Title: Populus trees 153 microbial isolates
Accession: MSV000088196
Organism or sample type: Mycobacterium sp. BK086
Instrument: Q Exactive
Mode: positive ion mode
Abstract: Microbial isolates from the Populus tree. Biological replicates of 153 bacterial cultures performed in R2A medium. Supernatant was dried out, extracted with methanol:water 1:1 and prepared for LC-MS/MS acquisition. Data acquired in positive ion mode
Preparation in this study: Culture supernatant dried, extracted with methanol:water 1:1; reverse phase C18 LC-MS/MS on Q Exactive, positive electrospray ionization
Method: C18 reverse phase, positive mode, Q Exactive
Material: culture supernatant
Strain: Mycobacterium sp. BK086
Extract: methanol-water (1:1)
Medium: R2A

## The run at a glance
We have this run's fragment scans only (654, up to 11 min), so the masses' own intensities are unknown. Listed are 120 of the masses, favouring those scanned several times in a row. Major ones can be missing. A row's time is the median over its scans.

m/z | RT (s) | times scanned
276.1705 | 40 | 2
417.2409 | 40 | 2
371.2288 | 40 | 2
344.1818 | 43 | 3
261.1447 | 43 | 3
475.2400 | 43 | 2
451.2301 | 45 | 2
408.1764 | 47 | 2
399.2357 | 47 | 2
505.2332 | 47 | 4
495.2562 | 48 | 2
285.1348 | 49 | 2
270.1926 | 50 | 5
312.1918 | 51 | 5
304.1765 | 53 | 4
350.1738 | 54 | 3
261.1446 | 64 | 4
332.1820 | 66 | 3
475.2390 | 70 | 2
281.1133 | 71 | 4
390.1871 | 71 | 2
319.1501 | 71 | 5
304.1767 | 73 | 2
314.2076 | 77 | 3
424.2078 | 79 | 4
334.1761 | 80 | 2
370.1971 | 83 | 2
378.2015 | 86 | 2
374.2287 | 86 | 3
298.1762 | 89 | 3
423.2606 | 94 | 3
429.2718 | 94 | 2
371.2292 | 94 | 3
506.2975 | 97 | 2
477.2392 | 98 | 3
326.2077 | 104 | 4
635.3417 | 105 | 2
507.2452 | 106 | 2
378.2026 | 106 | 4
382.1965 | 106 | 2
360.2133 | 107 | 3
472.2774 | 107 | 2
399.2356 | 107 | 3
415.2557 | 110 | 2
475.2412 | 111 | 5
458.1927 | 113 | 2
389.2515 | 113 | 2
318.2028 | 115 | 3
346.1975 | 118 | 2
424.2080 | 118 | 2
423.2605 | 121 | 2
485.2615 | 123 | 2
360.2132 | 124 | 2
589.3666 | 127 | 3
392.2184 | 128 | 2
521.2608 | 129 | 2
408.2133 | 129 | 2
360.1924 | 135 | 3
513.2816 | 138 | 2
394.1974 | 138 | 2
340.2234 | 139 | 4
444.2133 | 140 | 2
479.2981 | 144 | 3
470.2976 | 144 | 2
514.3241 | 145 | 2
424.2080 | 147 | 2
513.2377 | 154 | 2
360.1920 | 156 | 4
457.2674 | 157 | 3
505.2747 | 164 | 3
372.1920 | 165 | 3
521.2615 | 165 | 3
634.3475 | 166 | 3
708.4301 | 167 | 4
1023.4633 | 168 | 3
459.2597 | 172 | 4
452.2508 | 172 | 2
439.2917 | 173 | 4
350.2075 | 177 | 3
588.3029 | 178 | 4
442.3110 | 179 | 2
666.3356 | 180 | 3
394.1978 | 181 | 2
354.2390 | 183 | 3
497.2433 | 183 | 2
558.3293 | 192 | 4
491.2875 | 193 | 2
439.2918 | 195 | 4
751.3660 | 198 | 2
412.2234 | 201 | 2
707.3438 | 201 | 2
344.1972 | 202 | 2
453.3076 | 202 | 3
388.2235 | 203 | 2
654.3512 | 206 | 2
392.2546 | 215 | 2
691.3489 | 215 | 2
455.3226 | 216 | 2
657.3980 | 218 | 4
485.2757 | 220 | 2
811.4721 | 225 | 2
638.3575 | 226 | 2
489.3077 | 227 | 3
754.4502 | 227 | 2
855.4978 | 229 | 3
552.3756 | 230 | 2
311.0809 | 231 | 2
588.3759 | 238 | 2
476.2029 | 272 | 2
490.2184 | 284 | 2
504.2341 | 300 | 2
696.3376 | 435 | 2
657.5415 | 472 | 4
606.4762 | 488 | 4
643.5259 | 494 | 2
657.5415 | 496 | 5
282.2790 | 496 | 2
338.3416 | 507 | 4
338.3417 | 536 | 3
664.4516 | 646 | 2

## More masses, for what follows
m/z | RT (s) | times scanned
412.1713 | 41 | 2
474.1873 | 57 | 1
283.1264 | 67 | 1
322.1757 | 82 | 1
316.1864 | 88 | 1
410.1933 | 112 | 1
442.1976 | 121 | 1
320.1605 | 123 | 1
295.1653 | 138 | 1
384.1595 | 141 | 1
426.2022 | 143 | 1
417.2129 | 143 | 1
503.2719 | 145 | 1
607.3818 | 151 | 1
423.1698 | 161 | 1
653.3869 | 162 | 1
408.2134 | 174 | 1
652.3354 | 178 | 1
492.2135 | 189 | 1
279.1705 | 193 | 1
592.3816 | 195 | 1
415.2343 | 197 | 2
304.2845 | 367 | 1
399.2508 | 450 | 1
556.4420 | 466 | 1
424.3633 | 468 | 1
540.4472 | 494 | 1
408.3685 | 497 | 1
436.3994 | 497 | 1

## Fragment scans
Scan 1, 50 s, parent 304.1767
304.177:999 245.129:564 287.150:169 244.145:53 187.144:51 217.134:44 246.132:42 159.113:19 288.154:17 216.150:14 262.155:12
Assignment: Likely N=C(N)NCCCC1NC(=O)C(Cc2ccccc2)NC1=O or a close isomer (C15H21N5O2, [M+H]+). Likely class: Carboxylic acids and derivatives.
Assigned peaks: 187.144 C9H19N2O2+; 217.134 C13H17N2O+ (C2H5N3O lost); 244.145 C14H18N3O+ (CH4N2O lost); 245.129 C14H17N2O2+ (CH5N3 lost); 287.150 C15H19N4O2+ (NH3 lost); 304.177 C15H22N5O2+ (precursor)

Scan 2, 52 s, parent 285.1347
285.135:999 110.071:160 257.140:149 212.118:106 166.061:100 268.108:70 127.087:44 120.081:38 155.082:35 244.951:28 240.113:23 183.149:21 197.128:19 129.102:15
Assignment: [M+H]+ of C15H16N4O2; a weak lead is CYCLO(-HIS-PHE), O=C1NC(Cc2cnc[nH]2)C(=O)NC1Cc1ccccc1 or something close to it. Likely class: Carboxylic acids and derivatives.
Assigned peaks: 110.071 C5H8N3+; 127.087 C6H11N2O+; 155.082 C7H11N2O2+; 166.061 C7H8N3O2+; 212.118 C13H14N3+ (C2H3NO2 lost); 240.113 C14H14N3O+ (CH3NO lost); 257.140 C14H17N4O+ (CO lost); 268.108 C15H14N3O2+ (NH3 lost); 285.135 C15H17N4O2+ (precursor)

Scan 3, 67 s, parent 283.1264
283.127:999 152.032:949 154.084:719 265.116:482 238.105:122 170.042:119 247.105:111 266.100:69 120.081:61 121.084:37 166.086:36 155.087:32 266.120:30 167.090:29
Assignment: [M+Na]+ of C11H20N2O5; a weak lead is gamma-Glutamylleucine, CC(C)CC(NC(=O)CCC(N)C(=O)O)C(=O)O or something close to it. Likely class: Carboxylic acids and derivatives.
Candidates for C11H20N2O5 [M+Na]+, with the chance of each: 15% gamma-Glutamylleucine, CC(C)CC(NC(=O)CCC(N)C(=O)O)C(=O)O; 5% gamma-Glu-Ile, CCC(C)C(NC(=O)CCC(N)C(=O)O)C(=O)O; 80% none of these
Assigned peaks: 152.032 C5H7NNaO3+; 154.084 C6H13NNaO2+; 170.042 C5H9NNaO4+; 238.105 C10H17NNaO4+ (CH3NO lost); 265.116 C11H18N2NaO4+ (H2O lost); 266.100 C11H17NNaO5+ (NH3 lost); 283.127 C11H20N2NaO5+ (precursor)

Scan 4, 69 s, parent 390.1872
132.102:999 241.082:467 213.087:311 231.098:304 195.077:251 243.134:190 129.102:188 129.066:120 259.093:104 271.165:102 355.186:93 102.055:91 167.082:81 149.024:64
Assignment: [M+H]+ of C16H27N3O8; a weak lead is Glu-Ile-Glu, CCC(C)C(NC(=O)C(N)CCC(=O)O)C(=O)NC(CCC(=O)O)C(=O)O or something close to it.
Assigned peaks: 102.055 C4H8NO2+; 129.066 C5H9N2O2+; 132.102 C6H14NO2+; 149.024 C8H5O3+; 167.082 C8H11N2O2+; 195.077 C9H11N2O3+; 213.087 C9H13N2O4+; 231.098 C9H15N2O5+; 241.082 C10H13N2O5+; 243.134 C11H19N2O4+; 259.093 C10H15N2O6+; 271.165 C13H23N2O4+

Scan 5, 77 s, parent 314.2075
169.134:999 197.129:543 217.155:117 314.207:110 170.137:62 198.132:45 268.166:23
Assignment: Likely Pro-Val-Val, CC(C)C(NC(=O)C(NC(=O)C1CCCN1)C(C)C)C(=O)O or a close isomer (C15H27N3O4, [M+H]+). Likely class: Polypeptides.
Assigned peaks: 169.134 C9H17N2O+; 197.129 C10H17N2O2+; 217.155 C10H21N2O3+ (C5H7NO lost); 314.207 C15H28N3O4+ (precursor)

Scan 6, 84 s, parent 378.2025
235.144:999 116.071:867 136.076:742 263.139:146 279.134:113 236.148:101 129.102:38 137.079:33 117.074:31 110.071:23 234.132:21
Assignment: [M+H]+ of C19H27N3O5; a weak lead is Tyr-Val-Pro, CC(C)C(NC(=O)C(N)Cc1ccc(O)cc1)C(=O)N1CCCC1C(=O)O or something close to it. Likely class: Carboxylic acids and derivatives.
Assigned peaks: 116.071 C5H10NO2+; 136.076 C8H10NO+; 235.144 C13H19N2O2+; 263.139 C14H19N2O3+; 279.134 C14H19N2O4+ (C5H9NO lost)

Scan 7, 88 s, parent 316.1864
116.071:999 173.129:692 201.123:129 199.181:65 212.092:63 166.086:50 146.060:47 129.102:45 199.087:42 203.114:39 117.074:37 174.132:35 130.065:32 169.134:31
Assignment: [M+H]+ of C14H25N3O5; a weak lead is Leu-Ser-Pro, CC(C)CC(N)C(=O)NC(CO)C(=O)N1CCCC1C(=O)O or something close to it. Likely class: Carboxylic acids and derivatives.
Assigned peaks: 116.071 C5H10NO2+; 146.060 C9H8NO+; 166.086 C9H12NO2+; 173.129 C8H17N2O2+; 199.087 C12H11N2O+; 199.181 C11H23N2O+; 201.123 C9H17N2O3+; 212.092 C10H14NO4+

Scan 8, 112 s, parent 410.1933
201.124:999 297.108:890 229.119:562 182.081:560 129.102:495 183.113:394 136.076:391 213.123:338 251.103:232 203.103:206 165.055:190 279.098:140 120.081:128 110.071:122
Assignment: [M+H]+ of C19H27N3O7; a weak lead is Ile-Asp-Tyr, CCC(C)C(N)C(=O)NC(CC(=O)O)C(=O)NC(Cc1ccc(O)cc1)C(=O)O or something close to it. Likely class: Polypeptides.
Assigned peaks: 110.071 C5H8N3+; 136.076 C8H10NO+; 165.055 C9H9O3+; 182.081 C9H12NO3+; 183.113 C9H15N2O2+; 201.124 C9H17N2O3+; 203.103 C8H15N2O4+; 213.123 C10H17N2O3+; 229.119 C10H17N2O4+; 251.103 C12H15N2O4+; 279.098 C13H15N2O5+; 297.108 C13H17N2O6+

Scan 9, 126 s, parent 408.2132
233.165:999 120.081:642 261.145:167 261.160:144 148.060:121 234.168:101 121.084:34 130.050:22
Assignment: [M+H]+ of C20H29N3O6; a weak lead is Phe-Leu-Glu, CC(C)CC(NC(=O)C(N)Cc1ccccc1)C(=O)NC(CCC(=O)O)C(=O)O or something close to it. Likely class: Polypeptides.
Candidates for C20H29N3O6 [M+H]+, with the chance of each: 16% Phe-Leu-Glu, CC(C)CC(NC(=O)C(N)Cc1ccccc1)C(=O)NC(CCC(=O)O)C(=O)O; 11% Phe-Ile-Glu, CCC(C)C(NC(=O)C(N)Cc1ccccc1)C(=O)NC(CCC(=O)O)C(=O)O; 3% Ile-Phe-Glu, CCC(C)C(N)C(=O)NC(Cc1ccccc1)C(=O)NC(CCC(=O)O)C(=O)O; 70% none of these
Assigned peaks: 148.060 C5H10NO4+; 233.165 C14H21N2O+; 261.145 C11H21N2O5+; 261.160 C15H21N2O2+

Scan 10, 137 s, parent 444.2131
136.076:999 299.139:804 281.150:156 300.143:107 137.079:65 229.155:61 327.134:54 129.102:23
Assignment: [M+H]+ of C23H29N3O6; a weak lead is Tyr-Tyr-Val, CC(C)C(NC(=O)C(Cc1ccc(O)cc1)NC(=O)C(N)Cc1ccc(O)cc1)C(=O)O or something close to it.
Assigned peaks: 136.076 C8H10NO+; 229.155 C11H21N2O3+; 281.150 C14H21N2O4+; 299.139 C17H19N2O3+; 327.134 C18H19N2O4+

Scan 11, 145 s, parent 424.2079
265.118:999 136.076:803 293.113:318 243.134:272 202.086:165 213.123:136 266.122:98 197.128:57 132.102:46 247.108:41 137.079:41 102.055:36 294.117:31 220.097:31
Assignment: [M+H]+ of C20H29N3O7; a weak lead is Tyr-Leu-Glu, CC(C)CC(NC(=O)C(N)Cc1ccc(O)cc1)C(=O)NC(CCC(=O)O)C(=O)O or something close to it.
Assigned peaks: 132.102 C6H14NO2+; 136.076 C8H10NO+; 197.128 C10H17N2O2+; 202.086 C12H12NO2+; 213.123 C10H17N2O3+; 243.134 C11H19N2O4+; 247.108 C13H15N2O3+; 265.118 C13H17N2O4+; 293.113 C14H17N2O5+

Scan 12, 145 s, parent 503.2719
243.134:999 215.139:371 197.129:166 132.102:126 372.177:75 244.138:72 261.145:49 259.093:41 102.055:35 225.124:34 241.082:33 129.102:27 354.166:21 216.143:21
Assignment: [M+H]+ of C22H38N4O9; a weak lead is CC(C)CC(N)C(=O)NC(CCC(=O)O)C(=O)NC(CCC(=O)O)C(=O)NC(CC(C)C)C(=O)O or something close to it. Likely class: Polypeptides.
Candidates for C22H38N4O9 [M+H]+, with the chance of each: 16% CC(C)CC(N)C(=O)NC(CCC(=O)O)C(=O)NC(CCC(=O)O)C(=O)NC(CC(C)C)C(=O)O; 84% none of these
Assigned peaks: 132.102 C6H14NO2+; 197.129 C10H17N2O2+; 215.139 C10H19N2O3+; 243.134 C11H19N2O4+; 259.093 C10H15N2O6+; 261.145 C11H21N2O5+; 372.177 C16H26N3O7+

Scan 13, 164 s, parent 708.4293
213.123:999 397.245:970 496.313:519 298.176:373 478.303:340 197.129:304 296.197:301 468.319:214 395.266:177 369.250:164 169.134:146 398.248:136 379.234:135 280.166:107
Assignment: Likely CC(C)C(NC(=O)C(NC(=O)C1CCCN1C(=O)C(N)C(C)O)C(C)C)C(=O)NC(C(=O)N1CCCC1C(=O)N1CCCC1C(=O)O)C(C)C or a close isomer (C34H57N7O9, [M+H]+). Likely class: Polypeptides.
Assigned peaks: 169.134 C9H17N2O+; 197.129 C10H17N2O2+; 213.123 C10H17N2O3+; 280.166 C14H22N3O3+; 296.197 C15H26N3O3+; 298.176 C14H24N3O4+; 496.313 C24H42N5O6+

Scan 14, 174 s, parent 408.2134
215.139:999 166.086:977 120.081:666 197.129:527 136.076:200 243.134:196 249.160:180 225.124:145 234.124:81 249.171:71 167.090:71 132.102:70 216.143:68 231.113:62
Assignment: [M+H]+ of C20H29N3O6; a weak lead is Glu-Leu-Phe, CC(C)CC(NC(=O)C(N)CCC(=O)O)C(=O)NC(Cc1ccccc1)C(=O)O or something close to it. Likely class: Polypeptides.
Candidates for C20H29N3O6 [M+H]+, with the chance of each: 27% Glu-Leu-Phe, CC(C)CC(NC(=O)C(N)CCC(=O)O)C(=O)NC(Cc1ccccc1)C(=O)O; 73% none of these
Assigned peaks: 132.102 C6H14NO2+; 136.076 C8H10NO+; 166.086 C9H12NO2+; 197.129 C10H17N2O2+; 215.139 C10H19N2O3+; 225.124 C11H17N2O3+; 231.113 C13H15N2O2+; 234.124 C12H16N3O2+; 243.134 C11H19N2O4+; 249.160 C14H21N2O2+

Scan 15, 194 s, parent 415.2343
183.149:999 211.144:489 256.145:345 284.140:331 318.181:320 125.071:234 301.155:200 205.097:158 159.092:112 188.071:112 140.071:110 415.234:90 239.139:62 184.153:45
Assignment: [M+H]+ of C22H30N4O4; a weak lead is CCC(C)C(NC(=O)C(Cc1c[nH]c2ccccc12)NC(=O)C1CCCN1)C(=O)O or something close to it. Likely class: Carboxylic acids and derivatives.
Assigned peaks: 125.071 C6H9N2O+; 140.071 C7H10NO2+; 159.092 C10H11N2+; 183.149 C10H19N2O+; 188.071 C11H10NO2+; 205.097 C11H13N2O2+; 211.144 C11H19N2O2+; 239.139 C12H19N2O3+; 256.145 C15H18N3O+; 284.140 C16H18N3O2+; 301.155 C17H21N2O3+; 318.181 C17H24N3O3+ (C5H7NO lost); 415.234 C22H31N4O4+ (precursor)

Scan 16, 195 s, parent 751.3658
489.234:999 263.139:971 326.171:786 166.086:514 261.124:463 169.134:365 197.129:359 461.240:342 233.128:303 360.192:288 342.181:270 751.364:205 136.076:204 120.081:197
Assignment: Likely CC(C)C(NC(=O)C1CCCN1C(=O)C(N)Cc1ccc(O)cc1)C(=O)NC(CCC(=O)O)C(=O)N1CCCC1C(=O)NC(Cc1ccccc1)C(=O)O or a close isomer (C38H50N6O10, [M+H]+). Likely class: Carboxylic acids and derivatives.
Assigned peaks: 136.076 C8H10NO+; 166.086 C9H12NO2+; 169.134 C9H17N2O+; 197.129 C10H17N2O2+; 233.128 C13H17N2O2+; 261.124 C14H17N2O3+; 263.139 C14H19N2O3+; 326.171 C15H24N3O5+; 342.181 C19H24N3O3+; 360.192 C19H26N3O4+; 489.234 C24H33N4O7+; 751.364 C38H51N6O10+ (precursor)

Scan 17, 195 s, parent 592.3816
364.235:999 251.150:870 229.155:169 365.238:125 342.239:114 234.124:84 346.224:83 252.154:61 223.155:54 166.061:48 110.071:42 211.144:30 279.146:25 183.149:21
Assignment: [M+H]+ of C29H49N7O6; a weak lead is CCC(C)C(NC(=O)C1CCCN1C(=O)C(Cc1cnc[nH]1)NC(=O)C(CC(C)C)NC(=O)C(N)CC(C)C)C(=O)O or something close to it. Likely class: Polypeptides.
Assigned peaks: 110.071 C5H8N3+; 166.061 C7H8N3O2+; 223.155 C11H19N4O+; 229.155 C11H21N2O3+; 234.124 C12H16N3O2+; 251.150 C12H19N4O2+; 342.239 C17H32N3O4+; 346.224 C18H28N5O2+; 364.235 C18H30N5O3+

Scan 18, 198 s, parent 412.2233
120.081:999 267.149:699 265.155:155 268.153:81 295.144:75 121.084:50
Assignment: Likely Phe-Phe-Val, CC(C)C(NC(=O)C(Cc1ccccc1)NC(=O)C(N)Cc1ccccc1)C(=O)O or a close isomer (C23H29N3O4, [M+H]+). Likely class: Carboxylic acids and derivatives.
Assigned peaks: 265.155 C14H21N2O3+; 267.149 C17H19N2O+; 295.144 C18H19N2O2+

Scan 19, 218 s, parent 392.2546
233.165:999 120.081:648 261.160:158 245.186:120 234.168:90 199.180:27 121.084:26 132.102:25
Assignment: [M+H]+ of C21H33N3O4; a weak lead is Phe-Leu-Leu, CC(C)CC(NC(=O)C(CC(C)C)NC(=O)C(N)Cc1ccccc1)C(=O)O or something close to it. Likely class: Polypeptides.
Candidates for C21H33N3O4 [M+H]+, with the chance of each: 34% Phe-Leu-Leu, CC(C)CC(NC(=O)C(CC(C)C)NC(=O)C(N)Cc1ccccc1)C(=O)O; 14% Phe-Leu-Ile, CCC(C)C(NC(=O)C(CC(C)C)NC(=O)C(N)Cc1ccccc1)C(=O)O; 8% Phe-Ile-Leu, CCC(C)C(NC(=O)C(N)Cc1ccccc1)C(=O)NC(CC(C)C)C(=O)O; 5% Phe-Ile-Ile, CCC(C)C(NC(=O)C(NC(=O)C(N)Cc1ccccc1)C(C)CC)C(=O)O; 39% none of these
Assigned peaks: 233.165 C14H21N2O+; 245.186 C12H25N2O3+; 261.160 C15H21N2O2+

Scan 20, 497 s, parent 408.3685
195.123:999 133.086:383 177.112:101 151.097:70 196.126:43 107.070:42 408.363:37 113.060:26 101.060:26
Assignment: [M+NH4]+ of C22H46O5; a weak lead is 2-[2-[2-(2-tetradecoxyethoxy)ethoxy]ethoxy]ethanol, CCCCCCCCCCCCCCOCCOCCOCCOCCO or something close to it. Likely class: Organooxygen compounds.
Assigned peaks: 107.070 C4H11O3+; 151.097 C6H15O4+; 195.123 C8H19O5+

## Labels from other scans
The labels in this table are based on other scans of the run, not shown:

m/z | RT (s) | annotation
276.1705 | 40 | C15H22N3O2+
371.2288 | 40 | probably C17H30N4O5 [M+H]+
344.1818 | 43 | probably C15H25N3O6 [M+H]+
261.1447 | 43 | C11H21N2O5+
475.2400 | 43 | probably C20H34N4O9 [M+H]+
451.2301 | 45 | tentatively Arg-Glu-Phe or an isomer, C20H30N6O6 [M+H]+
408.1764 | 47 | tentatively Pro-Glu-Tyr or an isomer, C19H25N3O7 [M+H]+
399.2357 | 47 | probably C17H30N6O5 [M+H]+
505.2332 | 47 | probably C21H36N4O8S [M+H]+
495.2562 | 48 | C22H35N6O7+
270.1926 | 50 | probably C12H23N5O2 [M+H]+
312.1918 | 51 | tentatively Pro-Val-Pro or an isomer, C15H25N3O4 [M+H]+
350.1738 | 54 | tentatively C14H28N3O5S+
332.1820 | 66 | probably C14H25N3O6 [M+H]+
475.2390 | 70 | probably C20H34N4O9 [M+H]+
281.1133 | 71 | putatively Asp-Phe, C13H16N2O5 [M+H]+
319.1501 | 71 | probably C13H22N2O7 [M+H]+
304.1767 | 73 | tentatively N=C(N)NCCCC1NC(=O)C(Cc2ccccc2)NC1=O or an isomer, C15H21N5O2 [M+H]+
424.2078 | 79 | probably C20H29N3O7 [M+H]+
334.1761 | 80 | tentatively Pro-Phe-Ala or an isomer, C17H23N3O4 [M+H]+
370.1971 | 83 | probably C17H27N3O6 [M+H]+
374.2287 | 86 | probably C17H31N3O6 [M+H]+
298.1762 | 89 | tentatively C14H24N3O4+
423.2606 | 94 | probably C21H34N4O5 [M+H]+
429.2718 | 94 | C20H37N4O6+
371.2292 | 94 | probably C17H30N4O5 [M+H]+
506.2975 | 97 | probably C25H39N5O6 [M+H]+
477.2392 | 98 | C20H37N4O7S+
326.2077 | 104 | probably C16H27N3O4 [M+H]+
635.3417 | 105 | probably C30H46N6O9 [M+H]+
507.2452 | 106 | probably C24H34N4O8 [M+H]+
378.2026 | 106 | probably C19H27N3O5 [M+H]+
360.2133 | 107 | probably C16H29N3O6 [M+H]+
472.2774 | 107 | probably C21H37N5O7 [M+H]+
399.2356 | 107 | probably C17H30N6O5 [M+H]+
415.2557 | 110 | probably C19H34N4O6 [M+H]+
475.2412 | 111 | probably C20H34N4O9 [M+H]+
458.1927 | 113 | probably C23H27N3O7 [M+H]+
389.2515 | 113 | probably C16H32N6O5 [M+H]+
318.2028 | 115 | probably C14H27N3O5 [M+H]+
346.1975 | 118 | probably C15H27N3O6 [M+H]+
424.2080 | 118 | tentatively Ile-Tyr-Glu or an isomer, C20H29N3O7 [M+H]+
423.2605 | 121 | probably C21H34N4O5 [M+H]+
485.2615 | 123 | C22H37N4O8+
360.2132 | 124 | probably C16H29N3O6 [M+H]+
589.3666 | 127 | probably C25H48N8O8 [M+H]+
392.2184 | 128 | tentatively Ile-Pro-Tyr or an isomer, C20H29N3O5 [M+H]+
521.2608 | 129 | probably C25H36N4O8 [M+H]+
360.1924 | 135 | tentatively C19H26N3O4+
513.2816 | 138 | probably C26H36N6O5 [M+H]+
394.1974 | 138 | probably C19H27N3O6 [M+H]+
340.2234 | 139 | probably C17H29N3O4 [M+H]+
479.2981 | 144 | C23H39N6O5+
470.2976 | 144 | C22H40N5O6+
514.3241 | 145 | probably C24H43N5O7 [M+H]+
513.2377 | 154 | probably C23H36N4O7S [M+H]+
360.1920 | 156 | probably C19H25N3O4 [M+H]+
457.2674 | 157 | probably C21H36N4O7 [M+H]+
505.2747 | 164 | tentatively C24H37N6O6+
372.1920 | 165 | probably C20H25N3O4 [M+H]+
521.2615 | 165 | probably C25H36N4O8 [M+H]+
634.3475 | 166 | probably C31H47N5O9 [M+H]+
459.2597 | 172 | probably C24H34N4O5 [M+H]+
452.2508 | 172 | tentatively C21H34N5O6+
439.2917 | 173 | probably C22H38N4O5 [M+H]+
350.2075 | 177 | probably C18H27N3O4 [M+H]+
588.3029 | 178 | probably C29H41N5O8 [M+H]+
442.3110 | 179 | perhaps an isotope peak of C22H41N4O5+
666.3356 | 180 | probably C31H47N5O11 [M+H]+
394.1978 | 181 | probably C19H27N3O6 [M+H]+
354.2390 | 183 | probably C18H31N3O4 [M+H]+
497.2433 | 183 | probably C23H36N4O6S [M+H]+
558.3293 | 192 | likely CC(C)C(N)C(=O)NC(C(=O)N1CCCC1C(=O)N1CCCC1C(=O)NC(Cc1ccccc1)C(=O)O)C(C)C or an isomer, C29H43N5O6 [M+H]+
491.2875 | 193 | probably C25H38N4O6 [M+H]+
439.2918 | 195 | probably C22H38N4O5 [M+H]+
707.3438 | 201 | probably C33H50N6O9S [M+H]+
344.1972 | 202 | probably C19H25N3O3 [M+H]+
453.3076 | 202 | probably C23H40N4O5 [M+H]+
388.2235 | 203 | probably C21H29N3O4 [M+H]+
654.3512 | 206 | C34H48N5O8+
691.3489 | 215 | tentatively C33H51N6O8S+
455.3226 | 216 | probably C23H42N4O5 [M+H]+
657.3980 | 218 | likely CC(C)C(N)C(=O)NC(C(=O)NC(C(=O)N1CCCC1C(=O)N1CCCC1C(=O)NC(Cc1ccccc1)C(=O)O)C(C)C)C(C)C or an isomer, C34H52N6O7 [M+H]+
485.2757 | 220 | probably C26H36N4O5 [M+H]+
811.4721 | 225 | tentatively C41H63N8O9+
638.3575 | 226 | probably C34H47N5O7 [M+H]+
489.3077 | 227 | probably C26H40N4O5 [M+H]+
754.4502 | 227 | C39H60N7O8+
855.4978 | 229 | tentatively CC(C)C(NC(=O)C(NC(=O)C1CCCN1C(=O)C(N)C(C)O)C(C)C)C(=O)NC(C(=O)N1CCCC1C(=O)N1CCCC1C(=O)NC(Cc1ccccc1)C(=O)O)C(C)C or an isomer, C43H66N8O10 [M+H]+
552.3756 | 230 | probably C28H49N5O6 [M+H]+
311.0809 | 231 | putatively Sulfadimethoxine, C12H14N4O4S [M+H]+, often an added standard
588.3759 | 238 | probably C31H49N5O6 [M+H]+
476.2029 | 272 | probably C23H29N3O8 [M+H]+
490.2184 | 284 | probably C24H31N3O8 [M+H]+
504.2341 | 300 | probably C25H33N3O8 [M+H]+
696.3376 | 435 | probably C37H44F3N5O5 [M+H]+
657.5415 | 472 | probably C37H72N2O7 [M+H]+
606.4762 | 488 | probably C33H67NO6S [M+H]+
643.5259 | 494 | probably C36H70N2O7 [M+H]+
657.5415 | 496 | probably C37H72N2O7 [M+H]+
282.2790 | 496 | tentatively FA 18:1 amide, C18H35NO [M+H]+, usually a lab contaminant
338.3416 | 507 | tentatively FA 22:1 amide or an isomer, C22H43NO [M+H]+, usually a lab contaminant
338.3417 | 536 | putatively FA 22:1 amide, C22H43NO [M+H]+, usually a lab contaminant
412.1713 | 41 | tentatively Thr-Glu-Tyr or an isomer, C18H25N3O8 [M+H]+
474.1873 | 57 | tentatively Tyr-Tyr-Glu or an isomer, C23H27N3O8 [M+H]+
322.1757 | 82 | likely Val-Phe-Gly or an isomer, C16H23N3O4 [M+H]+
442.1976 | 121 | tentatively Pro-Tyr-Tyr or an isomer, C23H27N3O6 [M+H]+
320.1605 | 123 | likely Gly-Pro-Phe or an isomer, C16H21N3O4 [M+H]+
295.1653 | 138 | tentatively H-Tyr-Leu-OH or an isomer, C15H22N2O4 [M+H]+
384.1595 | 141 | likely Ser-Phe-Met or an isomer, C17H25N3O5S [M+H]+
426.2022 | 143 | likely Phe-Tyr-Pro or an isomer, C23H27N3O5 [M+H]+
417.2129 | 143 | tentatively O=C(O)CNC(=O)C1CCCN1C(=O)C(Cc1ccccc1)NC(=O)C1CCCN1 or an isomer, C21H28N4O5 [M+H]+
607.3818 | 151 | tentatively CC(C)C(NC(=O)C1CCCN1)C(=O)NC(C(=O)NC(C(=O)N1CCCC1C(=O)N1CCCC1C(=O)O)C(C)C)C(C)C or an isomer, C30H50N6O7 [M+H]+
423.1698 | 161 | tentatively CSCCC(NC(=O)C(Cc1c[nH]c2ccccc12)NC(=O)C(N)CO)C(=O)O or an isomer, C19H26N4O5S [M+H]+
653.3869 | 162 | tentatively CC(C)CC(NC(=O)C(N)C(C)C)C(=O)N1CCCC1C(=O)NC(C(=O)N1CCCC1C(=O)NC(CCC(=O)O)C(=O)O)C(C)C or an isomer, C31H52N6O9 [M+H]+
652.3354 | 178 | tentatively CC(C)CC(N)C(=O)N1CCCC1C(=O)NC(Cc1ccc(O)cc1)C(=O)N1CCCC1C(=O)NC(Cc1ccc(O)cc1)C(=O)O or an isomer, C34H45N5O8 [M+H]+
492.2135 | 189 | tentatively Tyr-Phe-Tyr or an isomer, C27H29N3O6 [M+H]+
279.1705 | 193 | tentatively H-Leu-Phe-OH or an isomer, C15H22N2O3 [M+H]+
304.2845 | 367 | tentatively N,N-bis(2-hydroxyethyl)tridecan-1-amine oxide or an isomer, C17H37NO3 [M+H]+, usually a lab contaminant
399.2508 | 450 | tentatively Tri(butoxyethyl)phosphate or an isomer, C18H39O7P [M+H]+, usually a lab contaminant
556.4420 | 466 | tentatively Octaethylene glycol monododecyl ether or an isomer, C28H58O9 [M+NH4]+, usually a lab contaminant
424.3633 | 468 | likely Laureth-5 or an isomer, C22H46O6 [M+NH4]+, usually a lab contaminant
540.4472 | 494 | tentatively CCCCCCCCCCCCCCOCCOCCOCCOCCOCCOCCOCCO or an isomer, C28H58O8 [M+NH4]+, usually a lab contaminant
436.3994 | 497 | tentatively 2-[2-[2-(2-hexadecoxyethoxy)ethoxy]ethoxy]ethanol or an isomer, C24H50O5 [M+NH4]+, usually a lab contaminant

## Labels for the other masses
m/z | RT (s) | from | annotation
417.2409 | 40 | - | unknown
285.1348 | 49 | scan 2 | tentatively CYCLO(-HIS-PHE) or an isomer, C15H16N4O2 [M+H]+
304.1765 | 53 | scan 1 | likely N=C(N)NCCCC1NC(=O)C(Cc2ccccc2)NC1=O or an isomer, C15H21N5O2 [M+H]+
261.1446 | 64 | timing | probably [M+H]+ of the molecule that gives 283.1264 (tentatively gamma-Glutamylleucine or an isomer)
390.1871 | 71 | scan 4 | tentatively Glu-Ile-Glu or an isomer, C16H27N3O8 [M+H]+
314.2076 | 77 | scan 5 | likely Pro-Val-Val or an isomer, C15H27N3O4 [M+H]+
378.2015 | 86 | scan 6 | tentatively Tyr-Val-Pro or an isomer, C19H27N3O5 [M+H]+
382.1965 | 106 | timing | probably [M+Na]+ of the molecule that gives 360.2133 (C16H29N3O6)
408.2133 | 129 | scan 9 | tentatively Phe-Leu-Glu or an isomer, C20H29N3O6 [M+H]+
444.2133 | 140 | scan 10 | tentatively Tyr-Tyr-Val or an isomer, C23H29N3O6 [M+H]+
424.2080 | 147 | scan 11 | tentatively Tyr-Leu-Glu or an isomer, C20H29N3O7 [M+H]+
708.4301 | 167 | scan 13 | likely CC(C)C(NC(=O)C(NC(=O)C1CCCN1C(=O)C(N)C(C)O)C(C)C)C(=O)NC(C(=O)N1CCCC1C(=O)N1CCCC1C(=O)O)C(C)C or an isomer, C34H57N7O9 [M+H]+
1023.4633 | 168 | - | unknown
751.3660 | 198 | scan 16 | likely CC(C)C(NC(=O)C1CCCN1C(=O)C(N)Cc1ccc(O)cc1)C(=O)NC(CCC(=O)O)C(=O)N1CCCC1C(=O)NC(Cc1ccccc1)C(=O)O or an isomer, C38H50N6O10 [M+H]+
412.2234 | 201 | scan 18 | likely Phe-Phe-Val or an isomer, C23H29N3O4 [M+H]+
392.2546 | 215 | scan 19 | tentatively Phe-Leu-Leu or an isomer, C21H33N3O4 [M+H]+
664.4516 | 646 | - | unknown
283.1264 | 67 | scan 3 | tentatively gamma-Glutamylleucine or an isomer, C11H20N2O5 [M+Na]+
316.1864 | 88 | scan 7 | tentatively Leu-Ser-Pro or an isomer, C14H25N3O5 [M+H]+
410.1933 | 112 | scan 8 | tentatively Ile-Asp-Tyr or an isomer, C19H27N3O7 [M+H]+
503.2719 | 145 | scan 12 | tentatively CC(C)CC(N)C(=O)NC(CCC(=O)O)C(=O)NC(CCC(=O)O)C(=O)NC(CC(C)C)C(=O)O or an isomer, C22H38N4O9 [M+H]+
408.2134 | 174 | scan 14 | tentatively Glu-Leu-Phe or an isomer, C20H29N3O6 [M+H]+
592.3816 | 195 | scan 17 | tentatively CCC(C)C(NC(=O)C1CCCN1C(=O)C(Cc1cnc[nH]1)NC(=O)C(CC(C)C)NC(=O)C(N)CC(C)C)C(=O)O or an isomer, C29H49N7O6 [M+H]+
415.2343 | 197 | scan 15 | tentatively CCC(C)C(NC(=O)C(Cc1c[nH]c2ccccc12)NC(=O)C1CCCN1)C(=O)O or an isomer, C22H30N4O4 [M+H]+
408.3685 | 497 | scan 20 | tentatively 2-[2-[2-(2-tetradecoxyethoxy)ethoxy]ethoxy]ethanol or an isomer, C22H46O5 [M+NH4]+, usually a lab contaminant

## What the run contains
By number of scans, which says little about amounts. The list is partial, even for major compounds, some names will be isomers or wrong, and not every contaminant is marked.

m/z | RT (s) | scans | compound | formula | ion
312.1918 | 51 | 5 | tentatively Pro-Val-Pro or an isomer | C15H25N3O4 | [M+H]+
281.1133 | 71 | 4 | putatively Asp-Phe | C13H16N2O5 | [M+H]+
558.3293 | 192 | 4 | likely CC(C)C(N)C(=O)NC(C(=O)N1CCCC1C(=O)N1CCCC1C(=O)NC(Cc1ccccc1)C(=O)O)C(C)C or an isomer | C29H43N5O6 | [M+H]+
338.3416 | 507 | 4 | tentatively FA 22:1 amide or an isomer, usually a lab contaminant | C22H43NO | [M+H]+
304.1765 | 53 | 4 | likely N=C(N)NCCCC1NC(=O)C(Cc2ccccc2)NC1=O or an isomer | C15H21N5O2 | [M+H]+
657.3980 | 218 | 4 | likely CC(C)C(N)C(=O)NC(C(=O)NC(C(=O)N1CCCC1C(=O)N1CCCC1C(=O)NC(Cc1ccccc1)C(=O)O)C(C)C)C(C)C or an isomer | C34H52N6O7 | [M+H]+
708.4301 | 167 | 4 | likely CC(C)C(NC(=O)C(NC(=O)C1CCCN1C(=O)C(N)C(C)O)C(C)C)C(=O)NC(C(=O)N1CCCC1C(=O)N1CCCC1C(=O)O)C(C)C or an isomer | C34H57N7O9 | [M+H]+
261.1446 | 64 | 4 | tentatively gamma-Glutamylleucine or an isomer | C11H20N2O5 | probably [M+H]+
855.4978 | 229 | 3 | tentatively CC(C)C(NC(=O)C(NC(=O)C1CCCN1C(=O)C(N)C(C)O)C(C)C)C(=O)NC(C(=O)N1CCCC1C(=O)N1CCCC1C(=O)NC(Cc1ccccc1)C(=O)O)C(C)C or an isomer | C43H66N8O10 | [M+H]+
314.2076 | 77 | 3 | likely Pro-Val-Val or an isomer | C15H27N3O4 | [M+H]+
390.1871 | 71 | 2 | tentatively Glu-Ile-Glu or an isomer | C16H27N3O8 | [M+H]+
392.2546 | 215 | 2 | tentatively Phe-Leu-Leu or an isomer | C21H33N3O4 | [M+H]+
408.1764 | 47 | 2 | tentatively Pro-Glu-Tyr or an isomer | C19H25N3O7 | [M+H]+
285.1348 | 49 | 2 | tentatively CYCLO(-HIS-PHE) or an isomer | C15H16N4O2 | [M+H]+
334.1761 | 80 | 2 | tentatively Pro-Phe-Ala or an isomer | C17H23N3O4 | [M+H]+
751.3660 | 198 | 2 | likely CC(C)C(NC(=O)C1CCCN1C(=O)C(N)Cc1ccc(O)cc1)C(=O)NC(CCC(=O)O)C(=O)N1CCCC1C(=O)NC(Cc1ccccc1)C(=O)O or an isomer | C38H50N6O10 | [M+H]+
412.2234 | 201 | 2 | likely Phe-Phe-Val or an isomer | C23H29N3O4 | [M+H]+
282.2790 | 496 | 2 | tentatively FA 18:1 amide, usually a lab contaminant | C18H35NO | [M+H]+
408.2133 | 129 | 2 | tentatively Phe-Leu-Glu or an isomer | C20H29N3O6 | [M+H]+
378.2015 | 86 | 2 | tentatively Tyr-Val-Pro or an isomer | C19H27N3O5 | [M+H]+
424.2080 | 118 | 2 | tentatively Ile-Tyr-Glu or an isomer | C20H29N3O7 | [M+H]+
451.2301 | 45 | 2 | tentatively Arg-Glu-Phe or an isomer | C20H30N6O6 | [M+H]+
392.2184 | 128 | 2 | tentatively Ile-Pro-Tyr or an isomer | C20H29N3O5 | [M+H]+
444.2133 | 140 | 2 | tentatively Tyr-Tyr-Val or an isomer | C23H29N3O6 | [M+H]+
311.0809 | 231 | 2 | putatively Sulfadimethoxine, often an added standard | C12H14N4O4S | [M+H]+
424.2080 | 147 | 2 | tentatively Tyr-Leu-Glu or an isomer | C20H29N3O7 | [M+H]+
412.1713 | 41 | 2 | tentatively Thr-Glu-Tyr or an isomer | C18H25N3O8 | [M+H]+
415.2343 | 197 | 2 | tentatively CCC(C)C(NC(=O)C(Cc1c[nH]c2ccccc12)NC(=O)C1CCCN1)C(=O)O or an isomer | C22H30N4O4 | [M+H]+
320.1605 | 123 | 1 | likely Gly-Pro-Phe or an isomer | C16H21N3O4 | [M+H]+
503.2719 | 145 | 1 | tentatively CC(C)CC(N)C(=O)NC(CCC(=O)O)C(=O)NC(CCC(=O)O)C(=O)NC(CC(C)C)C(=O)O or an isomer | C22H38N4O9 | [M+H]+
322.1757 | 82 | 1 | likely Val-Phe-Gly or an isomer | C16H23N3O4 | [M+H]+
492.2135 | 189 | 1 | tentatively Tyr-Phe-Tyr or an isomer | C27H29N3O6 | [M+H]+
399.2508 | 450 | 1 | tentatively Tri(butoxyethyl)phosphate or an isomer, usually a lab contaminant | C18H39O7P | [M+H]+
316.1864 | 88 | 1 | tentatively Leu-Ser-Pro or an isomer | C14H25N3O5 | [M+H]+
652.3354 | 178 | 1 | tentatively CC(C)CC(N)C(=O)N1CCCC1C(=O)NC(Cc1ccc(O)cc1)C(=O)N1CCCC1C(=O)NC(Cc1ccc(O)cc1)C(=O)O or an isomer | C34H45N5O8 | [M+H]+
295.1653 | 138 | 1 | tentatively H-Tyr-Leu-OH or an isomer | C15H22N2O4 | [M+H]+
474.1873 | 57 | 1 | tentatively Tyr-Tyr-Glu or an isomer | C23H27N3O8 | [M+H]+
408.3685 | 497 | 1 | tentatively 2-[2-[2-(2-tetradecoxyethoxy)ethoxy]ethoxy]ethanol or an isomer, usually a lab contaminant | C22H46O5 | [M+NH4]+
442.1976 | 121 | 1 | tentatively Pro-Tyr-Tyr or an isomer | C23H27N3O6 | [M+H]+
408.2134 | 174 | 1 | tentatively Glu-Leu-Phe or an isomer | C20H29N3O6 | [M+H]+
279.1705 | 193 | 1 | tentatively H-Leu-Phe-OH or an isomer | C15H22N2O3 | [M+H]+
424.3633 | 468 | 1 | likely Laureth-5 or an isomer, usually a lab contaminant | C22H46O6 | [M+NH4]+
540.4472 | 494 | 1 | tentatively CCCCCCCCCCCCCCOCCOCCOCCOCCOCCOCCOCCO or an isomer, usually a lab contaminant | C28H58O8 | [M+NH4]+
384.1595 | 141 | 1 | likely Ser-Phe-Met or an isomer | C17H25N3O5S | [M+H]+
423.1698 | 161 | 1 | tentatively CSCCC(NC(=O)C(Cc1c[nH]c2ccccc12)NC(=O)C(N)CO)C(=O)O or an isomer | C19H26N4O5S | [M+H]+
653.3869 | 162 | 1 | tentatively CC(C)CC(NC(=O)C(N)C(C)C)C(=O)N1CCCC1C(=O)NC(C(=O)N1CCCC1C(=O)NC(CCC(=O)O)C(=O)O)C(C)C or an isomer | C31H52N6O9 | [M+H]+
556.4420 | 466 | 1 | tentatively Octaethylene glycol monododecyl ether or an isomer, usually a lab contaminant | C28H58O9 | [M+NH4]+
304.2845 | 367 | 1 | tentatively N,N-bis(2-hydroxyethyl)tridecan-1-amine oxide or an isomer, usually a lab contaminant | C17H37NO3 | [M+H]+
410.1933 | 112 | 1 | tentatively Ile-Asp-Tyr or an isomer | C19H27N3O7 | [M+H]+
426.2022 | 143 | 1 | likely Phe-Tyr-Pro or an isomer | C23H27N3O5 | [M+H]+
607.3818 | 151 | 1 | tentatively CC(C)C(NC(=O)C1CCCN1)C(=O)NC(C(=O)NC(C(=O)N1CCCC1C(=O)N1CCCC1C(=O)O)C(C)C)C(C)C or an isomer | C30H50N6O7 | [M+H]+
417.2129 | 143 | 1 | tentatively O=C(O)CNC(=O)C1CCCN1C(=O)C(Cc1ccccc1)NC(=O)C1CCCN1 or an isomer | C21H28N4O5 | [M+H]+
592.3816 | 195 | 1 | tentatively CCC(C)C(NC(=O)C1CCCN1C(=O)C(Cc1cnc[nH]1)NC(=O)C(CC(C)C)NC(=O)C(N)CC(C)C)C(=O)O or an isomer | C29H49N7O6 | [M+H]+
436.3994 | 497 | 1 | tentatively 2-[2-[2-(2-hexadecoxyethoxy)ethoxy]ethoxy]ethanol or an isomer, usually a lab contaminant | C24H50O5 | [M+NH4]+